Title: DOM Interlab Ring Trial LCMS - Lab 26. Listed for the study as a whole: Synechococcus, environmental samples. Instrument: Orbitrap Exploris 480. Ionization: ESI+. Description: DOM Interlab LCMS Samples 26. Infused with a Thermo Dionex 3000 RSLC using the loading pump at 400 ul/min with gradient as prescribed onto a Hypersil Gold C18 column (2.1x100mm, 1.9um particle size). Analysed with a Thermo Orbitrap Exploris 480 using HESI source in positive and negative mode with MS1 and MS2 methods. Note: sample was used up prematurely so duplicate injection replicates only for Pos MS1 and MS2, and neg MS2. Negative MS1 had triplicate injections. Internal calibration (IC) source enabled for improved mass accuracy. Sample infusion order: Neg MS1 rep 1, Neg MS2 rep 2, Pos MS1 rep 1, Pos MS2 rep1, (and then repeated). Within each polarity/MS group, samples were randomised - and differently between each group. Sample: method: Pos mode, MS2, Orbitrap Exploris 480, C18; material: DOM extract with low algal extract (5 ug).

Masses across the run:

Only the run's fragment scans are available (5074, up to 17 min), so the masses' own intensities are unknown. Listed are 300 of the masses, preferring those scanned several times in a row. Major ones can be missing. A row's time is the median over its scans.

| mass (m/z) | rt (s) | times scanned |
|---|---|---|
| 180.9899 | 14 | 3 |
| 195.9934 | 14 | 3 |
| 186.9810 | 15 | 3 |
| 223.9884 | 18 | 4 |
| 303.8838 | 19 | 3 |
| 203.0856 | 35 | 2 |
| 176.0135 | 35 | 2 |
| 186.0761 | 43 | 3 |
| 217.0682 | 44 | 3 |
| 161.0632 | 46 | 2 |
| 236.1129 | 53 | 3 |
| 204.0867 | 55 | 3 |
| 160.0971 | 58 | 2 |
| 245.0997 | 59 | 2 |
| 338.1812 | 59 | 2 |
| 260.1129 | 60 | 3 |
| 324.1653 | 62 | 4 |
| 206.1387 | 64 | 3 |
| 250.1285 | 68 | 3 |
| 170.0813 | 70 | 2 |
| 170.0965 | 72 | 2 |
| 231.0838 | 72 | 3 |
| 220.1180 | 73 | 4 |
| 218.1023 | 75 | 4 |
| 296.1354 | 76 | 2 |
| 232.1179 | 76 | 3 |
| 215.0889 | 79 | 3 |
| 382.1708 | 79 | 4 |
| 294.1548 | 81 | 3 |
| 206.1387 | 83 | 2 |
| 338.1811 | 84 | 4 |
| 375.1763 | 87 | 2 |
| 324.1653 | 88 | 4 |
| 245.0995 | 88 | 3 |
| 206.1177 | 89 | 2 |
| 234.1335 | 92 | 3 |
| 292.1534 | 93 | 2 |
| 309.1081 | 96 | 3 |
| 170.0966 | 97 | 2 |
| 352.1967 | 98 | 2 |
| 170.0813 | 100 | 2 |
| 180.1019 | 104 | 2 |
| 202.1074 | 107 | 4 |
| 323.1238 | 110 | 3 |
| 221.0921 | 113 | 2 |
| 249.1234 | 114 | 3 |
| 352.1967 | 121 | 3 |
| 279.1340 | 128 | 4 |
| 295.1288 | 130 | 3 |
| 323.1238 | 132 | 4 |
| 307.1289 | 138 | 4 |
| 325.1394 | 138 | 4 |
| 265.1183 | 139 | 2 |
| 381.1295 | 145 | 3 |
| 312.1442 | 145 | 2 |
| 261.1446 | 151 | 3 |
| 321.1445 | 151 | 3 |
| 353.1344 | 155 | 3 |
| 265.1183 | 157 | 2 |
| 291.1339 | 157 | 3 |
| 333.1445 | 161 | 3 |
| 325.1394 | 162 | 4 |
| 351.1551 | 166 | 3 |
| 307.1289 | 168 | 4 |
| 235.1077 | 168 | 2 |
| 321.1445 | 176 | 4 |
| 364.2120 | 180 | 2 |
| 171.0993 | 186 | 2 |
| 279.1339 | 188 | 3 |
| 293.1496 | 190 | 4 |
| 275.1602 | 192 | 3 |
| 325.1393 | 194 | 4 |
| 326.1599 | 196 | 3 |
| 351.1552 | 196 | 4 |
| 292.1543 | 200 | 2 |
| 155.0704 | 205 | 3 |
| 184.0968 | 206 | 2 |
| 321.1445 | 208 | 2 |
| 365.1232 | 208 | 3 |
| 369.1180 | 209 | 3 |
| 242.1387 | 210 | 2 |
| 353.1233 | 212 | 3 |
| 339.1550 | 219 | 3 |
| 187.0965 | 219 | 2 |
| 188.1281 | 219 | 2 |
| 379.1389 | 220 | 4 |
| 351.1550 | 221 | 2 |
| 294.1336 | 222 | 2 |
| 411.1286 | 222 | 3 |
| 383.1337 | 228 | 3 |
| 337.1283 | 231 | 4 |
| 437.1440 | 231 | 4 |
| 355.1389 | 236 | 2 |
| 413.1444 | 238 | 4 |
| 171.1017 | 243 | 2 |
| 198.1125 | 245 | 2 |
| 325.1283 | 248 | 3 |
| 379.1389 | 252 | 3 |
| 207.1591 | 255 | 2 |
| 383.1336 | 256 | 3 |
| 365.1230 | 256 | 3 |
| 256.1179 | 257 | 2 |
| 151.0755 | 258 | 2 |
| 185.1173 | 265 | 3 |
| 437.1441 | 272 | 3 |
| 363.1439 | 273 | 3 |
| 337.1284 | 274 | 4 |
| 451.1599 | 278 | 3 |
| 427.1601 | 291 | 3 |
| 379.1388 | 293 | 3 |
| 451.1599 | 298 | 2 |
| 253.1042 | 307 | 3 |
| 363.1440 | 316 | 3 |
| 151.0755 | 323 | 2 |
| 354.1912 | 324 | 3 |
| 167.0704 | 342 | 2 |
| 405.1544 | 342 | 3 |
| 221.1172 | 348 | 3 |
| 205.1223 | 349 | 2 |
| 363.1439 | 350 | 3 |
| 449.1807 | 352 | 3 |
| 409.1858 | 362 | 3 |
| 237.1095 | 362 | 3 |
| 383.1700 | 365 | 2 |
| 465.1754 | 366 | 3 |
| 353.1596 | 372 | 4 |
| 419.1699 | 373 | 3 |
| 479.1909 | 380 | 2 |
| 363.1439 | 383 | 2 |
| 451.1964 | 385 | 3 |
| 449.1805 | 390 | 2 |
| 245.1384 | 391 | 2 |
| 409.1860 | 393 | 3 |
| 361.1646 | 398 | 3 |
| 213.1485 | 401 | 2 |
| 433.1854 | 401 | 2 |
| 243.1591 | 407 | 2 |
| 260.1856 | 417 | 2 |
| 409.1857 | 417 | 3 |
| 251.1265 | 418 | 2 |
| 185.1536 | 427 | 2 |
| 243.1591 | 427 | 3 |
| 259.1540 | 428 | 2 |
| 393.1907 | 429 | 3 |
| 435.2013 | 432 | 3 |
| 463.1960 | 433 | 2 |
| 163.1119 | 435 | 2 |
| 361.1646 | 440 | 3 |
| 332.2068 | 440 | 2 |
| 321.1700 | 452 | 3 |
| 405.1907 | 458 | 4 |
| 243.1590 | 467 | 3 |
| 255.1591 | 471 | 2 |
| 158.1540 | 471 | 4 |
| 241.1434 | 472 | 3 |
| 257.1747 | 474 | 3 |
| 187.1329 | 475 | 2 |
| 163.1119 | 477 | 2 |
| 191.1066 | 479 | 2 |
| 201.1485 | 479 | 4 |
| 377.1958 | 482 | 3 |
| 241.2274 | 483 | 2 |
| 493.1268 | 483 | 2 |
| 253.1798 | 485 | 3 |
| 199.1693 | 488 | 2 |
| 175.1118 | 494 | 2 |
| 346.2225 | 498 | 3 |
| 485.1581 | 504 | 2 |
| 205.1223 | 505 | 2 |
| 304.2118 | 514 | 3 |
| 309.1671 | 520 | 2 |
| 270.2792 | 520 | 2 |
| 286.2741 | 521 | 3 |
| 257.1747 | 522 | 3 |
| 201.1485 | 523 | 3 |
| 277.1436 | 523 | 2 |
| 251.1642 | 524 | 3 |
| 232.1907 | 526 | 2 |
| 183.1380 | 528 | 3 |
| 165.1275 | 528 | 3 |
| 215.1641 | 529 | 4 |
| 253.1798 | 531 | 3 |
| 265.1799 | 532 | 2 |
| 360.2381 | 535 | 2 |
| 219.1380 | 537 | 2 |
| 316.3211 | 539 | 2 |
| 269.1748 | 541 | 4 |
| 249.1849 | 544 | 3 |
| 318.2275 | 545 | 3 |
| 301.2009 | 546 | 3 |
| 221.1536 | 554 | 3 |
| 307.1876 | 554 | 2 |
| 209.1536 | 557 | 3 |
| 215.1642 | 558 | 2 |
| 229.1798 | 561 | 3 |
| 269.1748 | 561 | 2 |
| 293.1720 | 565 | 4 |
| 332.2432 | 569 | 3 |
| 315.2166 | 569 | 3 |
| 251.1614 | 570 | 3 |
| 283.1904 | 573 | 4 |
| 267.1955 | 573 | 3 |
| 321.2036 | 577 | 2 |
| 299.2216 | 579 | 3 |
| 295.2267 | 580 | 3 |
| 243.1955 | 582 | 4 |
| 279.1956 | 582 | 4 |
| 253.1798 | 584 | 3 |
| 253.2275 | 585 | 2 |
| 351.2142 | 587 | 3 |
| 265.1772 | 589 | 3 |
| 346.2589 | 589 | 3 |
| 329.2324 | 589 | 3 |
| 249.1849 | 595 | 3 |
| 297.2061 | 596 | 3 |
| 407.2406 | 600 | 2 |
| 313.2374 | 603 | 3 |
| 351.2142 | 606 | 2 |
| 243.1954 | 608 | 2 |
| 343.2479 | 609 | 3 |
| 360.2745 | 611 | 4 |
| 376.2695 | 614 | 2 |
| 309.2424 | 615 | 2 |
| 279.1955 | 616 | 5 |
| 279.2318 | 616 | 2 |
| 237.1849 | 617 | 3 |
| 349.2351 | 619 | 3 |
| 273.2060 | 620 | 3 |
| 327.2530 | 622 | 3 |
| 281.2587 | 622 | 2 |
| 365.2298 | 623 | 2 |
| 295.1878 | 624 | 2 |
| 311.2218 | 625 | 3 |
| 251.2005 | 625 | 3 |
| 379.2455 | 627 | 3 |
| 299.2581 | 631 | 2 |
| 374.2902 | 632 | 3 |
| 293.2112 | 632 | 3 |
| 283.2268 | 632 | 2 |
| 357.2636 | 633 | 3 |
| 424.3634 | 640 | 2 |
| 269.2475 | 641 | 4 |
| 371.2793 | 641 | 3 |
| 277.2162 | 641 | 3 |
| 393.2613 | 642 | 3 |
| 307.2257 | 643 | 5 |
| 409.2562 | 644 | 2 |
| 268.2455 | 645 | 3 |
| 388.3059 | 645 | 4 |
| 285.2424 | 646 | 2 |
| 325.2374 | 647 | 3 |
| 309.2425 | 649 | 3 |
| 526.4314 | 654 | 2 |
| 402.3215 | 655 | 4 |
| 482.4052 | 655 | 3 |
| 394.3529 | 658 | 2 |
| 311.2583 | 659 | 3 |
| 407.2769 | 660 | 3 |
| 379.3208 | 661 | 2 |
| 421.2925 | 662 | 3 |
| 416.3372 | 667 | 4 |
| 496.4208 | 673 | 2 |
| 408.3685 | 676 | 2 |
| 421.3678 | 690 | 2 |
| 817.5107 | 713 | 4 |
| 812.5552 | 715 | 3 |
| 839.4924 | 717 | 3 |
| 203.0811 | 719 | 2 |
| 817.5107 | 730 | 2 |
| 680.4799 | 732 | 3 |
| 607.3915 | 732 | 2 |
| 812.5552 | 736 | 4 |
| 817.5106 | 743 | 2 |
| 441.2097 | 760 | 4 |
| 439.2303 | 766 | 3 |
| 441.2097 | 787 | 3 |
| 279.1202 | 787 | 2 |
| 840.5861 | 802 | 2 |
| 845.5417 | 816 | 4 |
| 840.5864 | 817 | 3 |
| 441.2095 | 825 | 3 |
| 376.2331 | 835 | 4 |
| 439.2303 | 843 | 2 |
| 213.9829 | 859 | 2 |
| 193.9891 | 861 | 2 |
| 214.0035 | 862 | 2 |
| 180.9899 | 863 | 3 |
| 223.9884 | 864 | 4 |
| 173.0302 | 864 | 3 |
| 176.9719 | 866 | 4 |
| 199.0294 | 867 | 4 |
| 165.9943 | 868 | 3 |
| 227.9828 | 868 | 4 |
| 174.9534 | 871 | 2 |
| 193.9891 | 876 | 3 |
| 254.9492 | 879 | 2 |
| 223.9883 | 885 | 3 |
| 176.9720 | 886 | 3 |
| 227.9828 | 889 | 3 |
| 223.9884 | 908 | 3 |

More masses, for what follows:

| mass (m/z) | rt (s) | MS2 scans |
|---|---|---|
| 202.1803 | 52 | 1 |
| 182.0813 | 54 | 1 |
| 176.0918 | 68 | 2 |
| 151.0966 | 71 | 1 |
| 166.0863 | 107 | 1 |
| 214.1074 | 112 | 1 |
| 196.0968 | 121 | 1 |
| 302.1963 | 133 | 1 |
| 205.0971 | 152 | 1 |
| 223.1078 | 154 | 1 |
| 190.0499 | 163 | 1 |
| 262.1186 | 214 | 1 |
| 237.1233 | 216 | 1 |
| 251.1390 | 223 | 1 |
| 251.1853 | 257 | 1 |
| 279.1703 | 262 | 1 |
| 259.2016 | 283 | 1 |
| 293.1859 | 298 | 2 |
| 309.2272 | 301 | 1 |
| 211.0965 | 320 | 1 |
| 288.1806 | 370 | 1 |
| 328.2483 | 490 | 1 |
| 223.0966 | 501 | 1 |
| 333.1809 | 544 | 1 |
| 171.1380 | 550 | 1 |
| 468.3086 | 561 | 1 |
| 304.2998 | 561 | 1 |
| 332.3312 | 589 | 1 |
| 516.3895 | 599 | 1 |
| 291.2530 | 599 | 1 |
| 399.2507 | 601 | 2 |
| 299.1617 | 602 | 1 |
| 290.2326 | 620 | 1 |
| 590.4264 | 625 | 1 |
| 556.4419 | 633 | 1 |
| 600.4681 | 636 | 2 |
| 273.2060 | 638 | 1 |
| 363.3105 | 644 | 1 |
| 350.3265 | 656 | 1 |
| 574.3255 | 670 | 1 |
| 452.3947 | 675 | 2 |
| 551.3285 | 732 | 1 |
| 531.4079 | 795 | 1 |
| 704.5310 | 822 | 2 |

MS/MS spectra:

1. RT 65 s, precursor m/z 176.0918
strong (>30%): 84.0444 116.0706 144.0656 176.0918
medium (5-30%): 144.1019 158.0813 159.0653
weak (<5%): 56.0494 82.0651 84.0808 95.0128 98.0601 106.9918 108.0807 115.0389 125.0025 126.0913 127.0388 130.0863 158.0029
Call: [M+H]+ of C7H13NO4; best candidate, uncertain: dimethyl 2-aminopentanedioate, COC(=O)CCC(N)C(=O)OC. (p = 0.70). Likely class: Carboxylic acids and derivatives.
Fragment ions: 176.0918: precursor | 159.0653: C7H11O4+ (loss of NH3) | 158.0813: C7H12NO3+ (loss of H2O) | 144.0656: C6H10NO3+ (loss of CH4O) | 116.0706: C5H10NO2+ (loss of C2H4O2) | 84.0444: C4H6NO+ (loss of C3H8O3) | 56.0494: C3H6N+
Chance of each structure for C7H13NO4 [M+H]+: dimethyl 2-aminopentanedioate, COC(=O)CCC(N)C(=O)OC (0.70) | other (0.30)

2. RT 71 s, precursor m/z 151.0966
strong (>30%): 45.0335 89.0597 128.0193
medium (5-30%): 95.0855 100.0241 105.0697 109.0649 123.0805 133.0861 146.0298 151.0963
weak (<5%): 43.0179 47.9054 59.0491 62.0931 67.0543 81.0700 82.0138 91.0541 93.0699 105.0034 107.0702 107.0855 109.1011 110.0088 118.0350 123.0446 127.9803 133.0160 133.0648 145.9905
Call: [M+H]+ of C6H14O4, probably Triethylene glycol, OCCOCCOCCO. (p = 0.76).
Fragment ions: 151.0963: precursor | 133.0861: C6H13O3+ (loss of H2O) | 107.0702: C4H11O3+ (loss of C2H4O) | 89.0597: C4H9O2+ (piece *CCOCCO) | 45.0335: C2H5O+
Chance of each structure for C6H14O4 [M+H]+: Triethylene glycol, OCCOCCOCCO (0.76) | other (0.24)

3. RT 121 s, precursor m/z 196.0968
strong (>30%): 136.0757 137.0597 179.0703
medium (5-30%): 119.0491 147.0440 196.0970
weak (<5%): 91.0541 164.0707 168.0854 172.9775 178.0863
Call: [M+H]+ of Tyrosine methyl ester (C10H13NO3); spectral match. c1cc(O)ccc1CC(N)C(=O)OC.
Fragment ions: 196.0970: precursor | 179.0703: C10H11O3+ (loss of NH3) | 147.0440: C9H7O2+ | 137.0597: C8H9O2+ (loss of C2H5NO) | 136.0757: C8H10NO+ tyrosine immonium | 119.0491: C8H7O+ (loss of C2H7NO2) | 91.0541: C7H7+ benzyl/tropylium

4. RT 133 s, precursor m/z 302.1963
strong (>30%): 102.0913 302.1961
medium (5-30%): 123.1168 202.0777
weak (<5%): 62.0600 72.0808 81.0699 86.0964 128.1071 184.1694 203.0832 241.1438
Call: [M+H]+ of C15H27NO5; best candidate, uncertain: CC1(C)CC(OC(=O)CCC(=O)O)CC(C)(C)N1CCO. (p = 0.63).
Fragment ions: 302.1961: precursor | 123.1168: C9H15+ | 102.0913: C5H12NO+ | 62.0600: C2H8NO+
Chance of each structure for C15H27NO5 [M+H]+: CC1(C)CC(OC(=O)CCC(=O)O)CC(C)(C)N1CCO (0.63) | CC1(C)CC(O)CC(C)(C)N1CCOC(=O)CCC(=O)O (0.05) | CCON1C(C)(C)CC(OC(=O)CCC(=O)O)CC1(C)C (0.04) | CC(O)N1C(C)(C)CC(OC(=O)CCC(=O)O)CC1(C)C (0.03) | other (0.25)

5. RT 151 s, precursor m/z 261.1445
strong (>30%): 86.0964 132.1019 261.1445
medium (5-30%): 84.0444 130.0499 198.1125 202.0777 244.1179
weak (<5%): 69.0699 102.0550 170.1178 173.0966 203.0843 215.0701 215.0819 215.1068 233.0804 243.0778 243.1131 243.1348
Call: C11H20N2O5, seen as [M+H]+. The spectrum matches gamma-Glutamylleucine, CC(C)CC(N=C(O)CCC(N)C(=O)O)C(=O)O (MSI level 2). A positional isomer or stereoisomer could give the same spectrum.
Fragment ions: 261.1445: precursor | 244.1179: C11H18NO5+ (loss of NH3) | 243.1348: C11H19N2O4+ (loss of H2O) | 198.1125: C10H16NO3+ (loss of CH5NO2) | 170.1178: C9H16NO2+ (loss of C2H5NO3) | 132.1019: C6H14NO2+ | 130.0499: C5H8NO3+ | 102.0550: C4H8NO2+ | 86.0964: C5H12N+ | 84.0444: C4H6NO+

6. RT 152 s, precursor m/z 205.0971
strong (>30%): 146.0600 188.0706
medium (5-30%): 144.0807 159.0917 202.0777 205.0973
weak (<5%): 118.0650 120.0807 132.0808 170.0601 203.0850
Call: C11H12N2O2, seen as [M+H]+. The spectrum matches Tryptophan, NC(Cc1c[nH]c2ccccc12)C(=O)O (MSI level 2). The isomer O=C(O)CNCc1c[nH]c2ccccc12 fits about as well.
Fragment ions: 205.0973: precursor | 188.0706: C11H10NO2+ (loss of NH3) | 170.0601: C11H8NO+ (loss of H2O + NH3) | 159.0917: C10H11N2+ (loss of CH2O2) | 146.0600: C9H8NO+ (loss of C2H5NO) | 144.0807: C10H10N+ (loss of CH3NO2) | 132.0808: C9H10N+ (loss of C2H3NO2) | 118.0650: C8H8N+ (loss of C3H5NO2)

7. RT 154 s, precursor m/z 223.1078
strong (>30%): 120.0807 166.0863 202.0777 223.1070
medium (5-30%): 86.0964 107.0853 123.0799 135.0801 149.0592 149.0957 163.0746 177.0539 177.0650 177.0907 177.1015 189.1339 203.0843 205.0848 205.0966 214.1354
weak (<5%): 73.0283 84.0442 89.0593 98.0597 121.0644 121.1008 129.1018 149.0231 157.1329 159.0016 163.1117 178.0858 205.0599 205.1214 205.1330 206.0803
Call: Tentatively Glycyl-phenylalanine, NCC(=O)NC(Cc1ccccc1)C(=O)O or a related isomer (C11H14N2O3, [M+H]+). (p = 0.54).
Fragment ions: 223.1070: precursor | 206.0803: C11H12NO3+ (loss of NH3) | 205.0966: C11H13N2O2+ (loss of H2O) | 178.0858: C10H12NO2+ (loss of CH3NO) | 177.1015: C10H13N2O+ (loss of CH2O2) | 177.0650: C9H9N2O2+ (loss of C2H6O) | 177.0539: C10H9O3+ (loss of CH6N2) | 166.0863: C9H12NO2+ (loss of C2H3NO) | 163.0746: C10H11O2+ (loss of CH4N2O) | 149.0957: C10H13O+ (loss of CH2N2O2) | 149.0592: C9H9O2+ (loss of C2H6N2O) | 149.0231: C8H5O3+ (loss of C3H10N2) | 135.0801: C9H11O+ (loss of C2H4N2O2) | 121.1008: C9H13+ | 121.0644: C8H9O+ | 120.0807: C8H10N+ | 107.0853: C8H11+ | 98.0597: C5H8NO+ | 86.0964: C5H12N+ | 84.0442: C4H6NO+ | 73.0283: C3H5O2+
Chance of each structure for C11H14N2O3 [M+H]+: Glycyl-phenylalanine, NCC(=O)NC(Cc1ccccc1)C(=O)O (0.11) | other (0.89)

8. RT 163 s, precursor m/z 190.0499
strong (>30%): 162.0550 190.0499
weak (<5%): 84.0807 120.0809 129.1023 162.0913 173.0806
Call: [M+H]+ of C10H7NO3; best candidate, uncertain: Kynurenic acid, O=C(O)c1cc(=O)c2ccccc2[nH]1. (p = 0.61).
Fragment ions: 190.0499: precursor | 162.0550: C9H8NO2+ (loss of CO)
Chance of each structure for C10H7NO3 [M+H]+: Kynurenic acid, O=C(O)c1cc(=O)c2ccccc2[nH]1 (0.61) | 8-hydroxy-2-quinolinecarboxylic acid, O=C(O)c1ccc2cccc(O)c2n1 (0.05) | other (0.34)

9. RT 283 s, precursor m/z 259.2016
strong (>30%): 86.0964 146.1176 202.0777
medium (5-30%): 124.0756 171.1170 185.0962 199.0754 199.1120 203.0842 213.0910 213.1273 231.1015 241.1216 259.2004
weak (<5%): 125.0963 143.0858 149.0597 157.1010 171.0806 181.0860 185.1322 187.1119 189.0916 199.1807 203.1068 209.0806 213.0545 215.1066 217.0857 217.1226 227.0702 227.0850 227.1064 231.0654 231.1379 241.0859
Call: Tentatively Leu-leu-ome, COC(=O)C(CC(C)C)NC(=O)C(N)CC(C)C or a related isomer (C13H26N2O3, [M+H]+). (p = 0.56).
Fragment ions: 259.2004: precursor | 146.1176: C7H16NO2+ | 124.0756: C7H10NO+ | 86.0964: C5H12N+

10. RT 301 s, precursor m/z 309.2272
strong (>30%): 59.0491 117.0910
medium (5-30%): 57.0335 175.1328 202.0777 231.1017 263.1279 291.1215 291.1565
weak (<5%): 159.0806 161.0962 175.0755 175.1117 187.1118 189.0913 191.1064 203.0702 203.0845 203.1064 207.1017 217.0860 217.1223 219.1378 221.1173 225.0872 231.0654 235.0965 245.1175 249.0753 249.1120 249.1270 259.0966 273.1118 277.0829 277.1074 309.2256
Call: Tentatively PPG (5), CC(O)COC(C)COC(C)COC(C)COC(C)CO or a related isomer (C15H32O6, [M+H]+). The call may need more than this one scan. (p = 0.51).
Fragment ions: 309.2256: precursor | 175.1328: C9H19O3+ | 117.0910: C6H13O2+ | 59.0491: C3H7O+ | 57.0335: C3H5O+
Chance of each structure for C15H32O6 [M+H]+: PPG (5), CC(O)COC(C)COC(C)COC(C)COC(C)CO (0.31) | other (0.69)

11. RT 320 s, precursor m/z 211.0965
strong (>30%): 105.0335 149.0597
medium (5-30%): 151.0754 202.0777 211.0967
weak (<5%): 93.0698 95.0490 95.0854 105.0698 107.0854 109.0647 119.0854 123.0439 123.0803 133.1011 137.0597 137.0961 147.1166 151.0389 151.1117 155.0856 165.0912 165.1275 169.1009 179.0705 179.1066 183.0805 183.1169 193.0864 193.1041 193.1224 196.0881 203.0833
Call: [M+H]+ of C11H14O4; best candidate, uncertain: 2-(2-Hydroxyethoxy)ethyl benzoate, O=C(OCCOCCO)c1ccccc1. (p = 0.53). Likely class: Benzene and substituted derivatives.
Fragment ions: 211.0967: precursor | 151.0754: C9H11O2+ (loss of C2H4O2) | 149.0597: C9H9O2+ (loss of C2H6O2) | 105.0335: C7H5O+
Chance of each structure for C11H14O4 [M+H]+: 2-(2-Hydroxyethoxy)ethyl benzoate, O=C(OCCOCCO)c1ccccc1 (0.53) | other (0.47)

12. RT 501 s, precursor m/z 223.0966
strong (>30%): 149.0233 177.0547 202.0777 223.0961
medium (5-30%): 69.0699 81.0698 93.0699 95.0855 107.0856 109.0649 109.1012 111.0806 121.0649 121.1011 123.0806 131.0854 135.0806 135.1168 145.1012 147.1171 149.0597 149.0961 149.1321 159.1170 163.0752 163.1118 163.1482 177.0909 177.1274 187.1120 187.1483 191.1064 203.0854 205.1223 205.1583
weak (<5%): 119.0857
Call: Tentatively Diethyl phthalate, CCOC(=O)c1ccccc1C(=O)OCC or a related isomer (C12H14O4, [M+H]+). (p = 0.59).
Fragment ions: 223.0961: precursor | 177.0909: C11H13O2+ (loss of CH2O2) | 177.0547: C10H9O3+ (loss of C2H6O) | 163.0752: C10H11O2+ (loss of C2H4O2) | 149.0961: C10H13O+ (loss of C2H2O3) | 149.0597: C9H9O2+ (loss of C3H6O2) | 149.0233: C8H5O3+ (loss of C4H10O) | 145.1012: C11H13+ (loss of CH2O4) | 135.1168: C10H15+ (loss of C2O4) | 135.0806: C9H11O+ (loss of C3H4O3) | 131.0854: C10H11+ (loss of C2H4O4) | 121.1011: C9H13+ | 121.0649: C8H9O+ | 119.0857: C9H11+ | 111.0806: C7H11O+ | 109.1012: C8H13+ | 109.0649: C7H9O+ | 107.0856: C8H11+ | 95.0855: C7H11+ | 93.0699: C7H9+ | 81.0698: C6H9+ | 69.0699: C5H9+
Chance of each structure for C12H14O4 [M+H]+: Diethyl phthalate, CCOC(=O)c1ccccc1C(=O)OCC (0.23) | other (0.77)

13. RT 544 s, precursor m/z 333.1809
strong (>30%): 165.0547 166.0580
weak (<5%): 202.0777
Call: Best structure, with high confidence: Isoxaben, CCC(C)(CC)c1cc(NC(=O)c2c(OC)cccc2OC)on1 (C18H24N2O4, [M+H]+). (p = 0.94).
Fragment ions: 165.0547: C9H9O3+ (piece *C(=O)c1c(OC)cccc1OC)
Chance of each structure for C18H24N2O4 [M+H]+: Isoxaben, CCC(C)(CC)c1cc(NC(=O)c2c(OC)cccc2OC)on1 (0.94) | other (0.06)

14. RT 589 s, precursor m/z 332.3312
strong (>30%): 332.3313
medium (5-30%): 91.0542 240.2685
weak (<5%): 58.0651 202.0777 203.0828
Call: [M]+ of C23H42N: Benzyl-dimethyl-tetradecylammonium, CCCCCCCCCCCCCC[N+](C)(C)Cc1ccccc1, or an isomer much like it. (p = 0.95).
Fragment ions: 332.3313: precursor | 240.2685: C16H34N+ (loss of C7H8) | 91.0542: C7H7+ | 58.0651: C3H8N+

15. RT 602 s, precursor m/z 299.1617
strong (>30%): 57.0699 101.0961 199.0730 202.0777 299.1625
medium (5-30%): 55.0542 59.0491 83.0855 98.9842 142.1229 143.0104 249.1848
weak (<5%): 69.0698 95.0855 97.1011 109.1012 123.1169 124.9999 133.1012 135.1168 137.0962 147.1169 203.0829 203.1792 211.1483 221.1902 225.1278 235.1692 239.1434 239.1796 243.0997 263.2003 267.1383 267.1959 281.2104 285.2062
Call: [M+H]+ of C12H27O6P. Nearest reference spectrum Bis(2-butoxyethyl) hydrogen phosphate, P(=O)(O)(OCCOCCCC)OCCOCCCC; the fit is partial, so an isomer is as likely.
Fragment ions: 299.1625: precursor | 243.0997: C8H20O6P+ (loss of C4H8) | 199.0730: C6H16O5P+ | 143.0104: C2H8O5P+ | 101.0961: C6H13O+ | 98.9842: H4O4P+ | 83.0855: C6H11+ | 59.0491: C3H7O+ | 57.0699: C4H9+ | 55.0542: C4H7+

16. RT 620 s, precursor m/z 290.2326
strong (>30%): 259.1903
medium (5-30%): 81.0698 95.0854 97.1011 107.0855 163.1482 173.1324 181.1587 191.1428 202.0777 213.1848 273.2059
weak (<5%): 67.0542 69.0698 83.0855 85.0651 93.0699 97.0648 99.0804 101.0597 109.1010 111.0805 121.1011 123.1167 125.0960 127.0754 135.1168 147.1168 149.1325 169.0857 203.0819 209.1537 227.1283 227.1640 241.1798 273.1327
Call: Tentatively Dimethyl brassylate, COC(=O)CCCCCCCCCCCC(=O)OC or a related isomer (C15H28O4, [M+NH4]+). (p = 0.51).
Fragment ions: 273.2059: C15H29O4+ (loss of NH3) | 259.1903: C14H27O4+ (loss of CH5N) | 213.1848: C13H25O2+ (loss of C2H7NO2) | 191.1428: C13H19O+ | 181.1587: C12H21O+ | 173.1324: C13H17+ | 163.1482: C12H19+ | 121.1011: C9H13+ | 107.0855: C8H11+ | 97.1011: C7H13+ | 95.0854: C7H11+ | 83.0855: C6H11+ | 81.0698: C6H9+
Chance of each structure for C15H28O4 [M+NH4]+: Dimethyl brassylate, COC(=O)CCCCCCCCCCCC(=O)OC (0.27) | other (0.73)

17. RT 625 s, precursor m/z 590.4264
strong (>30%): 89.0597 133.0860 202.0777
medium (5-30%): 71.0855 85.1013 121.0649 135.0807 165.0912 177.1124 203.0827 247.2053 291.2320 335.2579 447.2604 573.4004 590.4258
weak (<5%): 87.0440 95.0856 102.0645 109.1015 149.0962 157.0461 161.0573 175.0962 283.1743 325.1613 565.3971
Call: Tentatively CCCCCCCCCc1ccc(OCCOCCOCCOCCOCCOCCOCCOCCO)cc1 or a related isomer (C31H56O9, [M+NH4]+). (p = 0.52).
Fragment ions: 590.4258: precursor | 573.4004: C31H57O9+ (loss of NH3) | 291.2320: C19H31O2+ | 247.2053: C17H27O+ | 165.0912: C10H13O2+ | 149.0962: C10H13O+ | 135.0807: C9H11O+ | 121.0649: C8H9O+ | 87.0440: C4H7O2+ | 85.1013: C6H13+ | 71.0855: C5H11+
Chance of each structure for C31H56O9 [M+NH4]+: CCCCCCCCCc1ccc(OCCOCCOCCOCCOCCOCCOCCOCCO)cc1 (0.34) | CCCCCCC(C)(C)c1ccc(OCCOCCOCCOCCOCCOCCOCCOCCO)cc1 (0.04) | other (0.62)

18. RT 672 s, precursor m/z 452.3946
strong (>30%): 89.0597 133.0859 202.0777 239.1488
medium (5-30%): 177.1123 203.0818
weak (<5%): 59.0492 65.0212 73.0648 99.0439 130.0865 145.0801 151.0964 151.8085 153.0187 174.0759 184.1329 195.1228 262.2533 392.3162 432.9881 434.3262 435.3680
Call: Likely CCCCCCCCCCCCCCOCCOCCOCCOCCOCCO or a close isomer (C24H50O6, [M+NH4]+). (p = 0.72).
Fragment ions: 239.1488: C10H23O6+ | 195.1228: C8H19O5+ | 151.0964: C6H15O4+

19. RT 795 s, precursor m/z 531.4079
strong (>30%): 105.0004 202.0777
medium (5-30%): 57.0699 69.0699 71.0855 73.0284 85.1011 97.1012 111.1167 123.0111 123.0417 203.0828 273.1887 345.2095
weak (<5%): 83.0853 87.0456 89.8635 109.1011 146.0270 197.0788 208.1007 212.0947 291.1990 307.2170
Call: Tentatively CCCCCCCCCCCCOC(=O)CCSCCC(=O)OCCCCCCC(O)CCCCC or a related isomer (C30H58O5S, [M+H]+). (p = 0.61).
Fragment ions: 345.2095: C18H33O4S+ | 291.1990: C15H31O3S+ | 273.1887: C15H29O2S+ | 123.0111: C3H7O3S+ | 111.1167: C8H15+ | 109.1011: C8H13+ | 105.0004: C3H5O2S+ | 97.1012: C7H13+ | 85.1011: C6H13+ | 73.0284: C3H5O2+ | 71.0855: C5H11+ | 69.0699: C5H9+ | 57.0699: C4H9+

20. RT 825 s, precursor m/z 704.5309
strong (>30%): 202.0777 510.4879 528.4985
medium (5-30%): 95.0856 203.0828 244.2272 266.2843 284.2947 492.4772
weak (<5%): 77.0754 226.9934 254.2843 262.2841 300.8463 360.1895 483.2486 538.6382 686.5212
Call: Likely Alpha-Galactouronosylceramide II, CCCCCCCCCCCCCCCC(O)C(COC1OC(C(=O)O)C(O)C(O)C1O)NC(=O)C(O)CCCCCCCCCCCC or a close isomer (C38H73NO10, [M+H]+). (p = 0.74).
Fragment ions: 528.4985: C32H66NO4+ | 510.4879: C32H64NO3+ | 492.4772: C32H62NO2+ | 284.2947: C18H38NO+ | 266.2843: C18H36N+ | 254.2843: C17H36N+ | 244.2272: C14H30NO2+ | 95.0856: C7H11+

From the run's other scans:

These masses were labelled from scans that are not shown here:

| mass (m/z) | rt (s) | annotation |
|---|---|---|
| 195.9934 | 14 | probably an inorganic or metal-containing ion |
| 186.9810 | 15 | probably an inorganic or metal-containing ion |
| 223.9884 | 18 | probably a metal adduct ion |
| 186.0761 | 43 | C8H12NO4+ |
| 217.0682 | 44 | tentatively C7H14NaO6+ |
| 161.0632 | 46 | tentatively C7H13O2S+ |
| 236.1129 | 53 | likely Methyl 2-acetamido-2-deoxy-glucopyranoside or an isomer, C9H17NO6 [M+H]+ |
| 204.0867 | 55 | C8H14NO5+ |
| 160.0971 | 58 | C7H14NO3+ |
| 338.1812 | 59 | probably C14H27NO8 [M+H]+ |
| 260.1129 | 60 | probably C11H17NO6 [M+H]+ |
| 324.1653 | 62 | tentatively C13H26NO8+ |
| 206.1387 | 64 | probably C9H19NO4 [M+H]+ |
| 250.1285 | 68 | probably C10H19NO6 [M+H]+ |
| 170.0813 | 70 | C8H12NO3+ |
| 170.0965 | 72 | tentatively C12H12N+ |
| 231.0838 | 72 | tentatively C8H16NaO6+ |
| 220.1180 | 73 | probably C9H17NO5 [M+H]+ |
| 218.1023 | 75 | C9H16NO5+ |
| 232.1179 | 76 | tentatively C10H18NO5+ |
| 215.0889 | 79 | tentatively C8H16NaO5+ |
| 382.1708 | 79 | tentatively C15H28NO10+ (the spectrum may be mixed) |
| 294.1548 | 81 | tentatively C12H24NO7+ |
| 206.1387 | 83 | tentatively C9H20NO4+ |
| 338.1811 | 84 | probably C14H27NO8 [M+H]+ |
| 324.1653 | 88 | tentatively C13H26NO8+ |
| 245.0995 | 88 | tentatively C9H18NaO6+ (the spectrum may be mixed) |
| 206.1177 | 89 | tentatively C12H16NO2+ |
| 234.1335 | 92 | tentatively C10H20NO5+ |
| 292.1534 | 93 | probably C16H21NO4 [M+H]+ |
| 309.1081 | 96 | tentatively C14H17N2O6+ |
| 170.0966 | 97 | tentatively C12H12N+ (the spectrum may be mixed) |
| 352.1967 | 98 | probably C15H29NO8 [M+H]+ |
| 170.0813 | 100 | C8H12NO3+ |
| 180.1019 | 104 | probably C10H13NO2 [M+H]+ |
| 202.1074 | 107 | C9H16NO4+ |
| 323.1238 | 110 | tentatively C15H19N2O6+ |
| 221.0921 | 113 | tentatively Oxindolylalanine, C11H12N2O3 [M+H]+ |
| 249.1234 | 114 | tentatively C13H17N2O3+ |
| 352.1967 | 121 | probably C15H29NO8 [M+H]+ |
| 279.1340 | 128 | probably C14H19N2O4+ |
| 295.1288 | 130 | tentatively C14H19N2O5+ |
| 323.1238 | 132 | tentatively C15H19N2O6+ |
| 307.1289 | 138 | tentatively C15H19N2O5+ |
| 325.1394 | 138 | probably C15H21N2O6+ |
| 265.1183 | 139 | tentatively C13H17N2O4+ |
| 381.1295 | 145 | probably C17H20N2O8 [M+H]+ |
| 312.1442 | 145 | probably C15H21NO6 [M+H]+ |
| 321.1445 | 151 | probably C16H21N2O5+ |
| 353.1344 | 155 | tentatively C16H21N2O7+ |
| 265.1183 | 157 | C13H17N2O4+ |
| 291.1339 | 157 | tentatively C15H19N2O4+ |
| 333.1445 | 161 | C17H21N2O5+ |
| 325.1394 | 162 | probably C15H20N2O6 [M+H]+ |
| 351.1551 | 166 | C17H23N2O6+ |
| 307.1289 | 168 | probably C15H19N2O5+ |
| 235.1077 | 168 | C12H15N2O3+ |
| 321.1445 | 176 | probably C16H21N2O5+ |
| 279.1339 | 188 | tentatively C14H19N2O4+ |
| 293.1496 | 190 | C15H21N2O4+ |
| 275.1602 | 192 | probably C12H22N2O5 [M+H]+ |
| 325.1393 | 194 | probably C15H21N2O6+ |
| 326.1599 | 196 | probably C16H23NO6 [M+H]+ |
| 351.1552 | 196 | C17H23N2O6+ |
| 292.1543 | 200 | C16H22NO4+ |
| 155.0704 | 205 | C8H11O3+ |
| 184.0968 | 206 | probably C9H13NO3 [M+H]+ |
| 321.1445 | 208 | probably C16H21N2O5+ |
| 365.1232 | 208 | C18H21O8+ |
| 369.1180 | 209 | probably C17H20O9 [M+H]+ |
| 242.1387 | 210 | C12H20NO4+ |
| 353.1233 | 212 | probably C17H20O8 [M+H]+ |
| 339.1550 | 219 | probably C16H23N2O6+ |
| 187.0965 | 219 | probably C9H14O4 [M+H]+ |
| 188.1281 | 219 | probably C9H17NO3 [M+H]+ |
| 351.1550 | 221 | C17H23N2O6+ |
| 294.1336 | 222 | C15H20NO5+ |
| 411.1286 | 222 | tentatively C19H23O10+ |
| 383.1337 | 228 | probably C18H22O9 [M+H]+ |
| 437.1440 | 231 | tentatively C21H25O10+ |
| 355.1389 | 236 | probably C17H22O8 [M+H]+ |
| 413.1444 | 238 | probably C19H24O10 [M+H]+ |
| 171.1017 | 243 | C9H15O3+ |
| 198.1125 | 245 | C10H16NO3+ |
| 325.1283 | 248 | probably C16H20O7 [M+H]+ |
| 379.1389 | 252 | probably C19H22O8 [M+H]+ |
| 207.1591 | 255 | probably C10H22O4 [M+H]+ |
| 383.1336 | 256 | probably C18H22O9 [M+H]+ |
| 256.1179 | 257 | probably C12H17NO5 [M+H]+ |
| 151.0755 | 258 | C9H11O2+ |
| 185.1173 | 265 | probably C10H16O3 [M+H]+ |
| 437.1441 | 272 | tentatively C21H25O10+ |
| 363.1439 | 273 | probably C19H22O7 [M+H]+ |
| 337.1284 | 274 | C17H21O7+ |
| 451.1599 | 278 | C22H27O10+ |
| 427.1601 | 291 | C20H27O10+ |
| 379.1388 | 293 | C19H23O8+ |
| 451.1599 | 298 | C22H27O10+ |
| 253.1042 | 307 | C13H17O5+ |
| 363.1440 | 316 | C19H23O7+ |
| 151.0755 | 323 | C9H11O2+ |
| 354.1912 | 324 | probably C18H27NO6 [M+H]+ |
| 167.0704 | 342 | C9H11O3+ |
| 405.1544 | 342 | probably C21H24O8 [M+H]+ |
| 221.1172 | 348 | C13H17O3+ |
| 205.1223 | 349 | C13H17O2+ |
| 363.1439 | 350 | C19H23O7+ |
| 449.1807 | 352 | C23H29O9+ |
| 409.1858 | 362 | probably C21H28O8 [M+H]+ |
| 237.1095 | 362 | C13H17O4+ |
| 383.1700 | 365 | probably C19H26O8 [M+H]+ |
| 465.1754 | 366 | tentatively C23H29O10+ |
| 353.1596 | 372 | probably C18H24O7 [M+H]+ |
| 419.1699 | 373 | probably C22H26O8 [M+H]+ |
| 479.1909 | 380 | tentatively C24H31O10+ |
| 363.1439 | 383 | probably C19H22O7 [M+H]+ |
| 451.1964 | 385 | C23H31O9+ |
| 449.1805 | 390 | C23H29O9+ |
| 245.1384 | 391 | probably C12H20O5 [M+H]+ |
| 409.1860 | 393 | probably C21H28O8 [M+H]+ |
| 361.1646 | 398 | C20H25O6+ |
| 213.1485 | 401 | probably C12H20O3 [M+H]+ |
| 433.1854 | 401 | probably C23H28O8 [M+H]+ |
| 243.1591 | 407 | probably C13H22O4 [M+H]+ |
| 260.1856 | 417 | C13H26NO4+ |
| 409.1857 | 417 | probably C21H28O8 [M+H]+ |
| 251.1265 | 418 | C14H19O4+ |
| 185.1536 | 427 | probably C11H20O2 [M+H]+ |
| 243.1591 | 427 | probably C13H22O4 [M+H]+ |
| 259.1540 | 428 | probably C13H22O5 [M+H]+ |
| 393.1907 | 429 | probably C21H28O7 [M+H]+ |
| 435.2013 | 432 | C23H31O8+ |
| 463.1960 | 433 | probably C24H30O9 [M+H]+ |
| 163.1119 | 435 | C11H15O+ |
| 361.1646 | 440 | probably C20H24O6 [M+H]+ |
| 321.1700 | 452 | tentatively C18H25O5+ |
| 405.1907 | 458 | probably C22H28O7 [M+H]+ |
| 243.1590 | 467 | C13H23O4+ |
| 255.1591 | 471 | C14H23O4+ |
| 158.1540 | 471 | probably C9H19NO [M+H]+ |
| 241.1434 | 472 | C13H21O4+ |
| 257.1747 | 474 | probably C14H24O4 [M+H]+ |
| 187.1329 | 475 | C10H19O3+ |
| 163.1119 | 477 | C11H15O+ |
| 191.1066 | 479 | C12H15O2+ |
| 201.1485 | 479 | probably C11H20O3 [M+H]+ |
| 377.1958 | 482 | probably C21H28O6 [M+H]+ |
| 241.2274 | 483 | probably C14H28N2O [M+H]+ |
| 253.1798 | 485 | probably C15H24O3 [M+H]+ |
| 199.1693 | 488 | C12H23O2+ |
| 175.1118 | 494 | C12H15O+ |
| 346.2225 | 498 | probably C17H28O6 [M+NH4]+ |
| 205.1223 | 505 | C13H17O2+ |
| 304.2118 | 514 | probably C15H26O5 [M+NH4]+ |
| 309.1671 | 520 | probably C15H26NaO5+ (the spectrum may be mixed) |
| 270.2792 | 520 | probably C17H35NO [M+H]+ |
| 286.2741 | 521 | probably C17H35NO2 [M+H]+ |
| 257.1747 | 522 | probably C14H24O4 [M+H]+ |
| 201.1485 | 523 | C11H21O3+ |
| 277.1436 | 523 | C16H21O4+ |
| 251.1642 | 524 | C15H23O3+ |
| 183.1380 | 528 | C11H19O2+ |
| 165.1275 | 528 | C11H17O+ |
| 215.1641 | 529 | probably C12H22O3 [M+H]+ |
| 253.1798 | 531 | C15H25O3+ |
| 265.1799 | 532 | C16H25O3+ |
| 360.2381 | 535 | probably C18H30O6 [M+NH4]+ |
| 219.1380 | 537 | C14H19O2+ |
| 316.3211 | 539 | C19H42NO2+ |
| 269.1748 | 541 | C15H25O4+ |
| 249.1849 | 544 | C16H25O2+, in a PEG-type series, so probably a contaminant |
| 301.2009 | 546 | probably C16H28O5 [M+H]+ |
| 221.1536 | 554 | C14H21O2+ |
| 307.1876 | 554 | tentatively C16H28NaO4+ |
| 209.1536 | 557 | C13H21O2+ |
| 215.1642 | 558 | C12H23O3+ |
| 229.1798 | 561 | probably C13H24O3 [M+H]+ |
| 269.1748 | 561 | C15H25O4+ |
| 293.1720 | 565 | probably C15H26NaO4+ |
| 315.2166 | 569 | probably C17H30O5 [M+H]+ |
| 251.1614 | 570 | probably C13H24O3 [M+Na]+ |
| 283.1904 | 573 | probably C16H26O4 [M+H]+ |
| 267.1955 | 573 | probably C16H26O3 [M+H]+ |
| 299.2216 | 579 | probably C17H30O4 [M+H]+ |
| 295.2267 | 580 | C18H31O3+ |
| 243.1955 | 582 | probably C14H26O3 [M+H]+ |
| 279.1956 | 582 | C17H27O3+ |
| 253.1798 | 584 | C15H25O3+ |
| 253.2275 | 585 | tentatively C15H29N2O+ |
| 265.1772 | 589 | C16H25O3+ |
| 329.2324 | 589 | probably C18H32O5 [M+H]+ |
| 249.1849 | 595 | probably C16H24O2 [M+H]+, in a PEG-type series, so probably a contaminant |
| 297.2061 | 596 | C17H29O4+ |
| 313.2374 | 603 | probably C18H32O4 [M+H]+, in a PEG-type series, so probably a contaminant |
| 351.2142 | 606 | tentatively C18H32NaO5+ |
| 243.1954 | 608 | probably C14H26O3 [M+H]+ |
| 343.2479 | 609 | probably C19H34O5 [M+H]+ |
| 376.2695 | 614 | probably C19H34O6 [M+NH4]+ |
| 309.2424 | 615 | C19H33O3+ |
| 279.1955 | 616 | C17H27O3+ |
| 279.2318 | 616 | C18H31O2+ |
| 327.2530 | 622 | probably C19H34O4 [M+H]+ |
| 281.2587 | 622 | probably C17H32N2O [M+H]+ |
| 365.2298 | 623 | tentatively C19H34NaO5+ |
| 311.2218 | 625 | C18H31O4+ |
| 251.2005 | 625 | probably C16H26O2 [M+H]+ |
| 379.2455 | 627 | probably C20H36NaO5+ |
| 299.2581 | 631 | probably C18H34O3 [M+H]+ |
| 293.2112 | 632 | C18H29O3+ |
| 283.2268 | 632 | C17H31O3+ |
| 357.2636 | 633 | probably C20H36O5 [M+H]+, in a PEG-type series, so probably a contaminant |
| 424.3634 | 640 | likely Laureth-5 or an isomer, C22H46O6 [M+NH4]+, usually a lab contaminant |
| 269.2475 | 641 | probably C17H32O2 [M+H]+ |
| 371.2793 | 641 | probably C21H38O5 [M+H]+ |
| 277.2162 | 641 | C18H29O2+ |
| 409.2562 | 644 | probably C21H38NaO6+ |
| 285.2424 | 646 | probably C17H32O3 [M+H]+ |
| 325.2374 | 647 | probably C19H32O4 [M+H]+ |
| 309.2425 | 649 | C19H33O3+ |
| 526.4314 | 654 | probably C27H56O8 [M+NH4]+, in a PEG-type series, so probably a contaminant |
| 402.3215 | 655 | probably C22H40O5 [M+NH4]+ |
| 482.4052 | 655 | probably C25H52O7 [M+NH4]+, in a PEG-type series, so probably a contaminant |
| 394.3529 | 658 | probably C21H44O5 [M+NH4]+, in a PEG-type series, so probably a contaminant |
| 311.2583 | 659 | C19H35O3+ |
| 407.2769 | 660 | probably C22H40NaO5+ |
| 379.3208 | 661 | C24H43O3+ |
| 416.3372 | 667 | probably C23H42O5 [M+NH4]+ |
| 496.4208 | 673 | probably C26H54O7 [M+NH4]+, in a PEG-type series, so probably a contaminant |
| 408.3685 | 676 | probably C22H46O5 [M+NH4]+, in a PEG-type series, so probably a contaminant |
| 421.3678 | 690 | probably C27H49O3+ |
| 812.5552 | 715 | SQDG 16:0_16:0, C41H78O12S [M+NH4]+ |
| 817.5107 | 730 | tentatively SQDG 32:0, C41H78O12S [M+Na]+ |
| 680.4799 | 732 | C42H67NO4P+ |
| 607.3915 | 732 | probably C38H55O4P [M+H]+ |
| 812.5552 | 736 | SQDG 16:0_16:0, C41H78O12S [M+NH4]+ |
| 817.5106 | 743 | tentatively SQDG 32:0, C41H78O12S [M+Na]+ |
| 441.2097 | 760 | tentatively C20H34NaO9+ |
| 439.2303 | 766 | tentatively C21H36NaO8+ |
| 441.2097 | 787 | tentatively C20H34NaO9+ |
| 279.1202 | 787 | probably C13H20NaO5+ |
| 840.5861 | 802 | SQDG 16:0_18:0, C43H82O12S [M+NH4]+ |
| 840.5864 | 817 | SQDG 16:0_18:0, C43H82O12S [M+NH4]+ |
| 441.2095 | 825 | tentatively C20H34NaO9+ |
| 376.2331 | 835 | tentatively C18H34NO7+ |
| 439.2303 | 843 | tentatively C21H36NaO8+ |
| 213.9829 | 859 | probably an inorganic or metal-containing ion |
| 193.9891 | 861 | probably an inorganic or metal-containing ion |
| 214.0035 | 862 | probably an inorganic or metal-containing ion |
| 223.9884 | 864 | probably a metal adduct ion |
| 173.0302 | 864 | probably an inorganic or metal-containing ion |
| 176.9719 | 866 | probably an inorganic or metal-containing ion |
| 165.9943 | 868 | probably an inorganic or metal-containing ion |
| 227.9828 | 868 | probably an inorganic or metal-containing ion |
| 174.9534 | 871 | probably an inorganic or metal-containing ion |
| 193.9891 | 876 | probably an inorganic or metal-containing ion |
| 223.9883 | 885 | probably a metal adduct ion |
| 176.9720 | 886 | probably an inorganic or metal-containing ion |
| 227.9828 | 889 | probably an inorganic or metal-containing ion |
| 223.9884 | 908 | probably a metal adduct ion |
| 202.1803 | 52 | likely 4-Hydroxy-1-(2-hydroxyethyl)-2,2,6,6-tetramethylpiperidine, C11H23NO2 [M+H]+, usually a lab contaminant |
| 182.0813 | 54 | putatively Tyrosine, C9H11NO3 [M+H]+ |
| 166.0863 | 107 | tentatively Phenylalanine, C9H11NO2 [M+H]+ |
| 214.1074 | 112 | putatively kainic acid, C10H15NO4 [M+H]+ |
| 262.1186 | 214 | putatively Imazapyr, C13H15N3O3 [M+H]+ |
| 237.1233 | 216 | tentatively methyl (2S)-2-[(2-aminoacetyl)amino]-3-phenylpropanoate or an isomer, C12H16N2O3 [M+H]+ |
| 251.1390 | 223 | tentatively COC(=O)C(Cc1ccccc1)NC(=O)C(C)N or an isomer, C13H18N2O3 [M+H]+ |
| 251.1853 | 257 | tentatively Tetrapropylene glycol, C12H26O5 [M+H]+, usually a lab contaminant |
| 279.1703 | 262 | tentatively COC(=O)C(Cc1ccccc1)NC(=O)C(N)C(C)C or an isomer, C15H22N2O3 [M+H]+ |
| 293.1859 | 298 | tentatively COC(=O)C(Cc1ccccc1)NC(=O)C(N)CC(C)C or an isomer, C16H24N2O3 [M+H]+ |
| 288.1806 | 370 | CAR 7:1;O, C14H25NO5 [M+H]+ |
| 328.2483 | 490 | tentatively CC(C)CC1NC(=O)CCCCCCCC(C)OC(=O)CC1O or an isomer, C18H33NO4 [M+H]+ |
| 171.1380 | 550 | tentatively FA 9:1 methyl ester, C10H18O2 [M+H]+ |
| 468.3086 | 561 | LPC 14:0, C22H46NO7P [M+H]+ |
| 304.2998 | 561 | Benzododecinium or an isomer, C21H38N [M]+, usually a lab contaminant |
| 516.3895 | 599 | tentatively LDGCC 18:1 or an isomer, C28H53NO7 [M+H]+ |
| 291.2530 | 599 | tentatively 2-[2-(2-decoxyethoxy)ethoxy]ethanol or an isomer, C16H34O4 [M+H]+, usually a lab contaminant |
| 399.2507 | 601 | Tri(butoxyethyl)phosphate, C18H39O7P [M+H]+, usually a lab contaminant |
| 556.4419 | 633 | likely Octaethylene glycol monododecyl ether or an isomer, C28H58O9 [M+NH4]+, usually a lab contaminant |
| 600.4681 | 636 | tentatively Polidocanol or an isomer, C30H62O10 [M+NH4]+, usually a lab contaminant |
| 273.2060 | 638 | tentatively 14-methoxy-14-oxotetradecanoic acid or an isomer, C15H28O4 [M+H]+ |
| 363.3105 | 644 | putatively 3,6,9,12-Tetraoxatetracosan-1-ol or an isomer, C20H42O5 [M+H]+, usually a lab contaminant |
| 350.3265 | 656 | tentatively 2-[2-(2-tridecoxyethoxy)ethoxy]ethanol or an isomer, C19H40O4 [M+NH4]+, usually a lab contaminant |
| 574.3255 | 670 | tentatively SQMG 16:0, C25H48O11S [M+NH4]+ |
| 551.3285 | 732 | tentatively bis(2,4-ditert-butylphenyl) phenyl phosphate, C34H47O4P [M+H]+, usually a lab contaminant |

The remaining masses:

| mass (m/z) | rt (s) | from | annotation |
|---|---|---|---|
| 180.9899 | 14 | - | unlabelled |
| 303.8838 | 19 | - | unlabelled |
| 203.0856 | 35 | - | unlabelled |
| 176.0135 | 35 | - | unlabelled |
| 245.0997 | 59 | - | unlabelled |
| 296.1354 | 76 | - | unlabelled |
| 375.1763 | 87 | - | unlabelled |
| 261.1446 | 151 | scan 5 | putatively gamma-Glutamylleucine or an isomer, C11H20N2O5 [M+H]+ |
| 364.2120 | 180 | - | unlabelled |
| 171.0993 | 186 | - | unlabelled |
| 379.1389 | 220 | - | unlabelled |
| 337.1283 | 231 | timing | probably [M+H-H2O]+ of the molecule that gives 355.1389 (C17H22O8) |
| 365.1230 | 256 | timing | probably [M+H-H2O]+ of the molecule that gives 383.1336 (C18H22O9) |
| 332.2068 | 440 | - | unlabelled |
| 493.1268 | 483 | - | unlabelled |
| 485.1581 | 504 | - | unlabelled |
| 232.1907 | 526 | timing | probably [M+NH4]+ of the molecule that gives 215.1641 (C12H22O3) |
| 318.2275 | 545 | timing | probably [M+NH4]+ of the molecule that gives 301.2009 (C16H28O5) |
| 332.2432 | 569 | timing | probably [M+NH4]+ of the molecule that gives 315.2166 (C17H30O5) |
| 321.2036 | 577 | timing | probably [M+Na]+ of the molecule that gives 299.2216 (C17H30O4) |
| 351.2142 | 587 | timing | probably [M+Na]+ of the molecule that gives 329.2324 (C18H32O5) |
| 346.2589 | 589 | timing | probably [M+NH4]+ of the molecule that gives 329.2324 (C18H32O5) |
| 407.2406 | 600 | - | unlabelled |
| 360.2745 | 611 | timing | probably [M+NH4]+ of the molecule that gives 343.2479 (C19H34O5) |
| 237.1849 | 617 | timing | probably [M+H-2H2O]+ of the molecule that gives 290.2326 (tentatively Dimethyl brassylate or an isomer) |
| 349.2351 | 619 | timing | probably [M+Na]+ of the molecule that gives 327.2530 (C19H34O4) |
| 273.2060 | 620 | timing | probably [M+H]+ of the molecule that gives 290.2326 (tentatively Dimethyl brassylate or an isomer) |
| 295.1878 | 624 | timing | probably [M+Na]+ of the molecule that gives 290.2326 (tentatively Dimethyl brassylate or an isomer) |
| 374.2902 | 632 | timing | probably [M+NH4]+ of the molecule that gives 357.2636 (C20H36O5), in a PEG-type series, so probably a contaminant |
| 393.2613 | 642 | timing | probably [M+Na]+ of the molecule that gives 371.2793 (C21H38O5) |
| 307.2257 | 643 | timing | probably [M+H-H2O]+ of the molecule that gives 325.2374 (C19H32O4) |
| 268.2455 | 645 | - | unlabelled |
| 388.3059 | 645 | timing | probably [M+NH4]+ of the molecule that gives 371.2793 (C21H38O5) |
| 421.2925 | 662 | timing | probably [M+Na]+ of the molecule that gives 416.3372 (C23H42O5) |
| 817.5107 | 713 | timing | probably [M+Na]+ of the molecule that gives 812.5552 (SQDG 16:0_16:0) |
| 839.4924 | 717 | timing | probably [M+2Na-H]+ of the molecule that gives 812.5552 (SQDG 16:0_16:0) |
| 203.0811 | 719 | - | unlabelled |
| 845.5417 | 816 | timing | probably [M+Na]+ of the molecule that gives 840.5864 (SQDG 16:0_18:0) |
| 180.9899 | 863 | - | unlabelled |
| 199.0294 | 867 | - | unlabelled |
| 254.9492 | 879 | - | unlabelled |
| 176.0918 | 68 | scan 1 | tentatively dimethyl 2-aminopentanedioate, C7H13NO4 [M+H]+ |
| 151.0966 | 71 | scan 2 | likely Triethylene glycol, C6H14O4 [M+H]+, usually a lab contaminant |
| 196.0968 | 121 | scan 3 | putatively Tyrosine methyl ester, C10H13NO3 [M+H]+ |
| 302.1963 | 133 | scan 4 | tentatively CC1(C)CC(OC(=O)CCC(=O)O)CC(C)(C)N1CCO, C15H27NO5 [M+H]+, usually a lab contaminant |
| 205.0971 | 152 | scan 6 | putatively Tryptophan or an isomer, C11H12N2O2 [M+H]+ |
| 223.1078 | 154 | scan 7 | tentatively Glycyl-phenylalanine or an isomer, C11H14N2O3 [M+H]+ |
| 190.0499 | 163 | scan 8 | tentatively Kynurenic acid, C10H7NO3 [M+H]+ |
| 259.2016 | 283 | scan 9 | tentatively Leu-leu-ome or an isomer, C13H26N2O3 [M+H]+ |
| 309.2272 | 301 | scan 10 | tentatively PPG (5) or an isomer, C15H32O6 [M+H]+, usually a lab contaminant |
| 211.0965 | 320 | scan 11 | tentatively 2-(2-Hydroxyethoxy)ethyl benzoate, C11H14O4 [M+H]+, usually a lab contaminant |
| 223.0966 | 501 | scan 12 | tentatively Diethyl phthalate or an isomer, C12H14O4 [M+H]+, usually a lab contaminant |
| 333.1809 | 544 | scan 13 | Isoxaben, C18H24N2O4 [M+H]+ |
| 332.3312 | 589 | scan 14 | Benzyl-dimethyl-tetradecylammonium or an isomer, C23H42N [M]+, usually a lab contaminant |
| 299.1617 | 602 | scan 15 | tentatively Bis(2-butoxyethyl) hydrogen phosphate or an isomer, C12H27O6P [M+H]+, usually a lab contaminant |
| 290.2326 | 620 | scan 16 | tentatively Dimethyl brassylate or an isomer, C15H28O4 [M+NH4]+ |
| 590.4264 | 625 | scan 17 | tentatively CCCCCCCCCc1ccc(OCCOCCOCCOCCOCCOCCOCCOCCO)cc1 or an isomer, C31H56O9 [M+NH4]+, usually a lab contaminant |
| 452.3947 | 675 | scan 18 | likely CCCCCCCCCCCCCCOCCOCCOCCOCCOCCO or an isomer, C24H50O6 [M+NH4]+, usually a lab contaminant |
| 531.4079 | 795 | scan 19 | tentatively CCCCCCCCCCCCOC(=O)CCSCCC(=O)OCCCCCCC(O)CCCCC or an isomer, C30H58O5S [M+H]+, usually a lab contaminant |
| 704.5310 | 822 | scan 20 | likely Alpha-Galactouronosylceramide II or an isomer, C38H73NO10 [M+H]+ |

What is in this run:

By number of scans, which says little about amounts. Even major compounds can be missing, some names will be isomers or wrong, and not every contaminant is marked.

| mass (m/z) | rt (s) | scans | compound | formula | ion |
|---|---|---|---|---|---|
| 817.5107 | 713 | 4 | SQDG 16:0_16:0 | C41H78O12S | probably [M+Na]+ |
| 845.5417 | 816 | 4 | SQDG 16:0_18:0 | C43H82O12S | probably [M+Na]+ |
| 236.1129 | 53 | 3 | likely Methyl 2-acetamido-2-deoxy-glucopyranoside or an isomer | C9H17NO6 | [M+H]+ |
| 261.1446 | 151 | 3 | putatively gamma-Glutamylleucine or an isomer | C11H20N2O5 | [M+H]+ |
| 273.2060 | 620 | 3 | tentatively Dimethyl brassylate or an isomer | C15H28O4 | probably [M+H]+ |
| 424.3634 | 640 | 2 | likely Laureth-5 or an isomer, usually a lab contaminant | C22H46O6 | [M+NH4]+ |
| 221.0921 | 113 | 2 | tentatively Oxindolylalanine | C11H12N2O3 | [M+H]+ |
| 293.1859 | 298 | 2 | tentatively COC(=O)C(Cc1ccccc1)NC(=O)C(N)CC(C)C or an isomer | C16H24N2O3 | [M+H]+ |
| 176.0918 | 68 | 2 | tentatively dimethyl 2-aminopentanedioate | C7H13NO4 | [M+H]+ |
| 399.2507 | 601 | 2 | Tri(butoxyethyl)phosphate, usually a lab contaminant | C18H39O7P | [M+H]+ |
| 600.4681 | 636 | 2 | tentatively Polidocanol or an isomer, usually a lab contaminant | C30H62O10 | [M+NH4]+ |
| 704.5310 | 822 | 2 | likely Alpha-Galactouronosylceramide II or an isomer | C38H73NO10 | [M+H]+ |
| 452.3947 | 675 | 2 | likely CCCCCCCCCCCCCCOCCOCCOCCOCCOCCO or an isomer, usually a lab contaminant | C24H50O6 | [M+NH4]+ |
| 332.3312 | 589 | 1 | Benzyl-dimethyl-tetradecylammonium or an isomer, usually a lab contaminant | C23H42N | [M]+ |
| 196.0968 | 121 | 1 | putatively Tyrosine methyl ester | C10H13NO3 | [M+H]+ |
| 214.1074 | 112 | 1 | putatively kainic acid | C10H15NO4 | [M+H]+ |
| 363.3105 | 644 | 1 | putatively 3,6,9,12-Tetraoxatetracosan-1-ol or an isomer, usually a lab contaminant | C20H42O5 | [M+H]+ |
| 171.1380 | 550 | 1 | tentatively FA 9:1 methyl ester | C10H18O2 | [M+H]+ |
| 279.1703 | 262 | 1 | tentatively COC(=O)C(Cc1ccccc1)NC(=O)C(N)C(C)C or an isomer | C15H22N2O3 | [M+H]+ |
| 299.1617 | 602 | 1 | tentatively Bis(2-butoxyethyl) hydrogen phosphate or an isomer, usually a lab contaminant | C12H27O6P | [M+H]+ |
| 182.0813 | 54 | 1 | putatively Tyrosine | C9H11NO3 | [M+H]+ |
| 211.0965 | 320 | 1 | tentatively 2-(2-Hydroxyethoxy)ethyl benzoate, usually a lab contaminant | C11H14O4 | [M+H]+ |
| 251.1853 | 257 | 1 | tentatively Tetrapropylene glycol, usually a lab contaminant | C12H26O5 | [M+H]+ |
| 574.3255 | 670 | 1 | tentatively SQMG 16:0 | C25H48O11S | [M+NH4]+ |
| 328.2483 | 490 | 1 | tentatively CC(C)CC1NC(=O)CCCCCCCC(C)OC(=O)CC1O or an isomer | C18H33NO4 | [M+H]+ |
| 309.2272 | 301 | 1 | tentatively PPG (5) or an isomer, usually a lab contaminant | C15H32O6 | [M+H]+ |
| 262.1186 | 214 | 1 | putatively Imazapyr | C13H15N3O3 | [M+H]+ |
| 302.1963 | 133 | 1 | tentatively CC1(C)CC(OC(=O)CCC(=O)O)CC(C)(C)N1CCO, usually a lab contaminant | C15H27NO5 | [M+H]+ |
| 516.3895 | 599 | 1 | tentatively LDGCC 18:1 or an isomer | C28H53NO7 | [M+H]+ |
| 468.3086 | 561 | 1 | LPC 14:0 | C22H46NO7P | [M+H]+ |
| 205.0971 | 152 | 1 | putatively Tryptophan or an isomer | C11H12N2O2 | [M+H]+ |
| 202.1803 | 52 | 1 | likely 4-Hydroxy-1-(2-hydroxyethyl)-2,2,6,6-tetramethylpiperidine, usually a lab contaminant | C11H23NO2 | [M+H]+ |
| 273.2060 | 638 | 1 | tentatively 14-methoxy-14-oxotetradecanoic acid or an isomer | C15H28O4 | [M+H]+ |
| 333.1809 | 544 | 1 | Isoxaben | C18H24N2O4 | [M+H]+ |
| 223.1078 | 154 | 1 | tentatively Glycyl-phenylalanine or an isomer | C11H14N2O3 | [M+H]+ |
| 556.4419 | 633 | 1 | likely Octaethylene glycol monododecyl ether or an isomer, usually a lab contaminant | C28H58O9 | [M+NH4]+ |
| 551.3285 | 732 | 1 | tentatively bis(2,4-ditert-butylphenyl) phenyl phosphate, usually a lab contaminant | C34H47O4P | [M+H]+ |
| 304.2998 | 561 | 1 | Benzododecinium or an isomer, usually a lab contaminant | C21H38N | [M]+ |
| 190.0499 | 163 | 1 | tentatively Kynurenic acid | C10H7NO3 | [M+H]+ |
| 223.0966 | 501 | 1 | tentatively Diethyl phthalate or an isomer, usually a lab contaminant | C12H14O4 | [M+H]+ |
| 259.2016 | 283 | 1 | tentatively Leu-leu-ome or an isomer | C13H26N2O3 | [M+H]+ |
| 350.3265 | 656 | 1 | tentatively 2-[2-(2-tridecoxyethoxy)ethoxy]ethanol or an isomer, usually a lab contaminant | C19H40O4 | [M+NH4]+ |
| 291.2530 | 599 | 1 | tentatively 2-[2-(2-decoxyethoxy)ethoxy]ethanol or an isomer, usually a lab contaminant | C16H34O4 | [M+H]+ |
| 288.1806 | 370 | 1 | CAR 7:1;O | C14H25NO5 | [M+H]+ |
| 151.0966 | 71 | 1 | likely Triethylene glycol, usually a lab contaminant | C6H14O4 | [M+H]+ |
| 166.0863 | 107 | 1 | tentatively Phenylalanine | C9H11NO2 | [M+H]+ |
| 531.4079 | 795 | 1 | tentatively CCCCCCCCCCCCOC(=O)CCSCCC(=O)OCCCCCCC(O)CCCCC or an isomer, usually a lab contaminant | C30H58O5S | [M+H]+ |
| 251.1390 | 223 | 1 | tentatively COC(=O)C(Cc1ccccc1)NC(=O)C(C)N or an isomer | C13H18N2O3 | [M+H]+ |
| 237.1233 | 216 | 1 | tentatively methyl (2S)-2-[(2-aminoacetyl)amino]-3-phenylpropanoate or an isomer | C12H16N2O3 | [M+H]+ |
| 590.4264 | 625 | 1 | tentatively CCCCCCCCCc1ccc(OCCOCCOCCOCCOCCOCCOCCOCCO)cc1 or an isomer, usually a lab contaminant | C31H56O9 | [M+NH4]+ |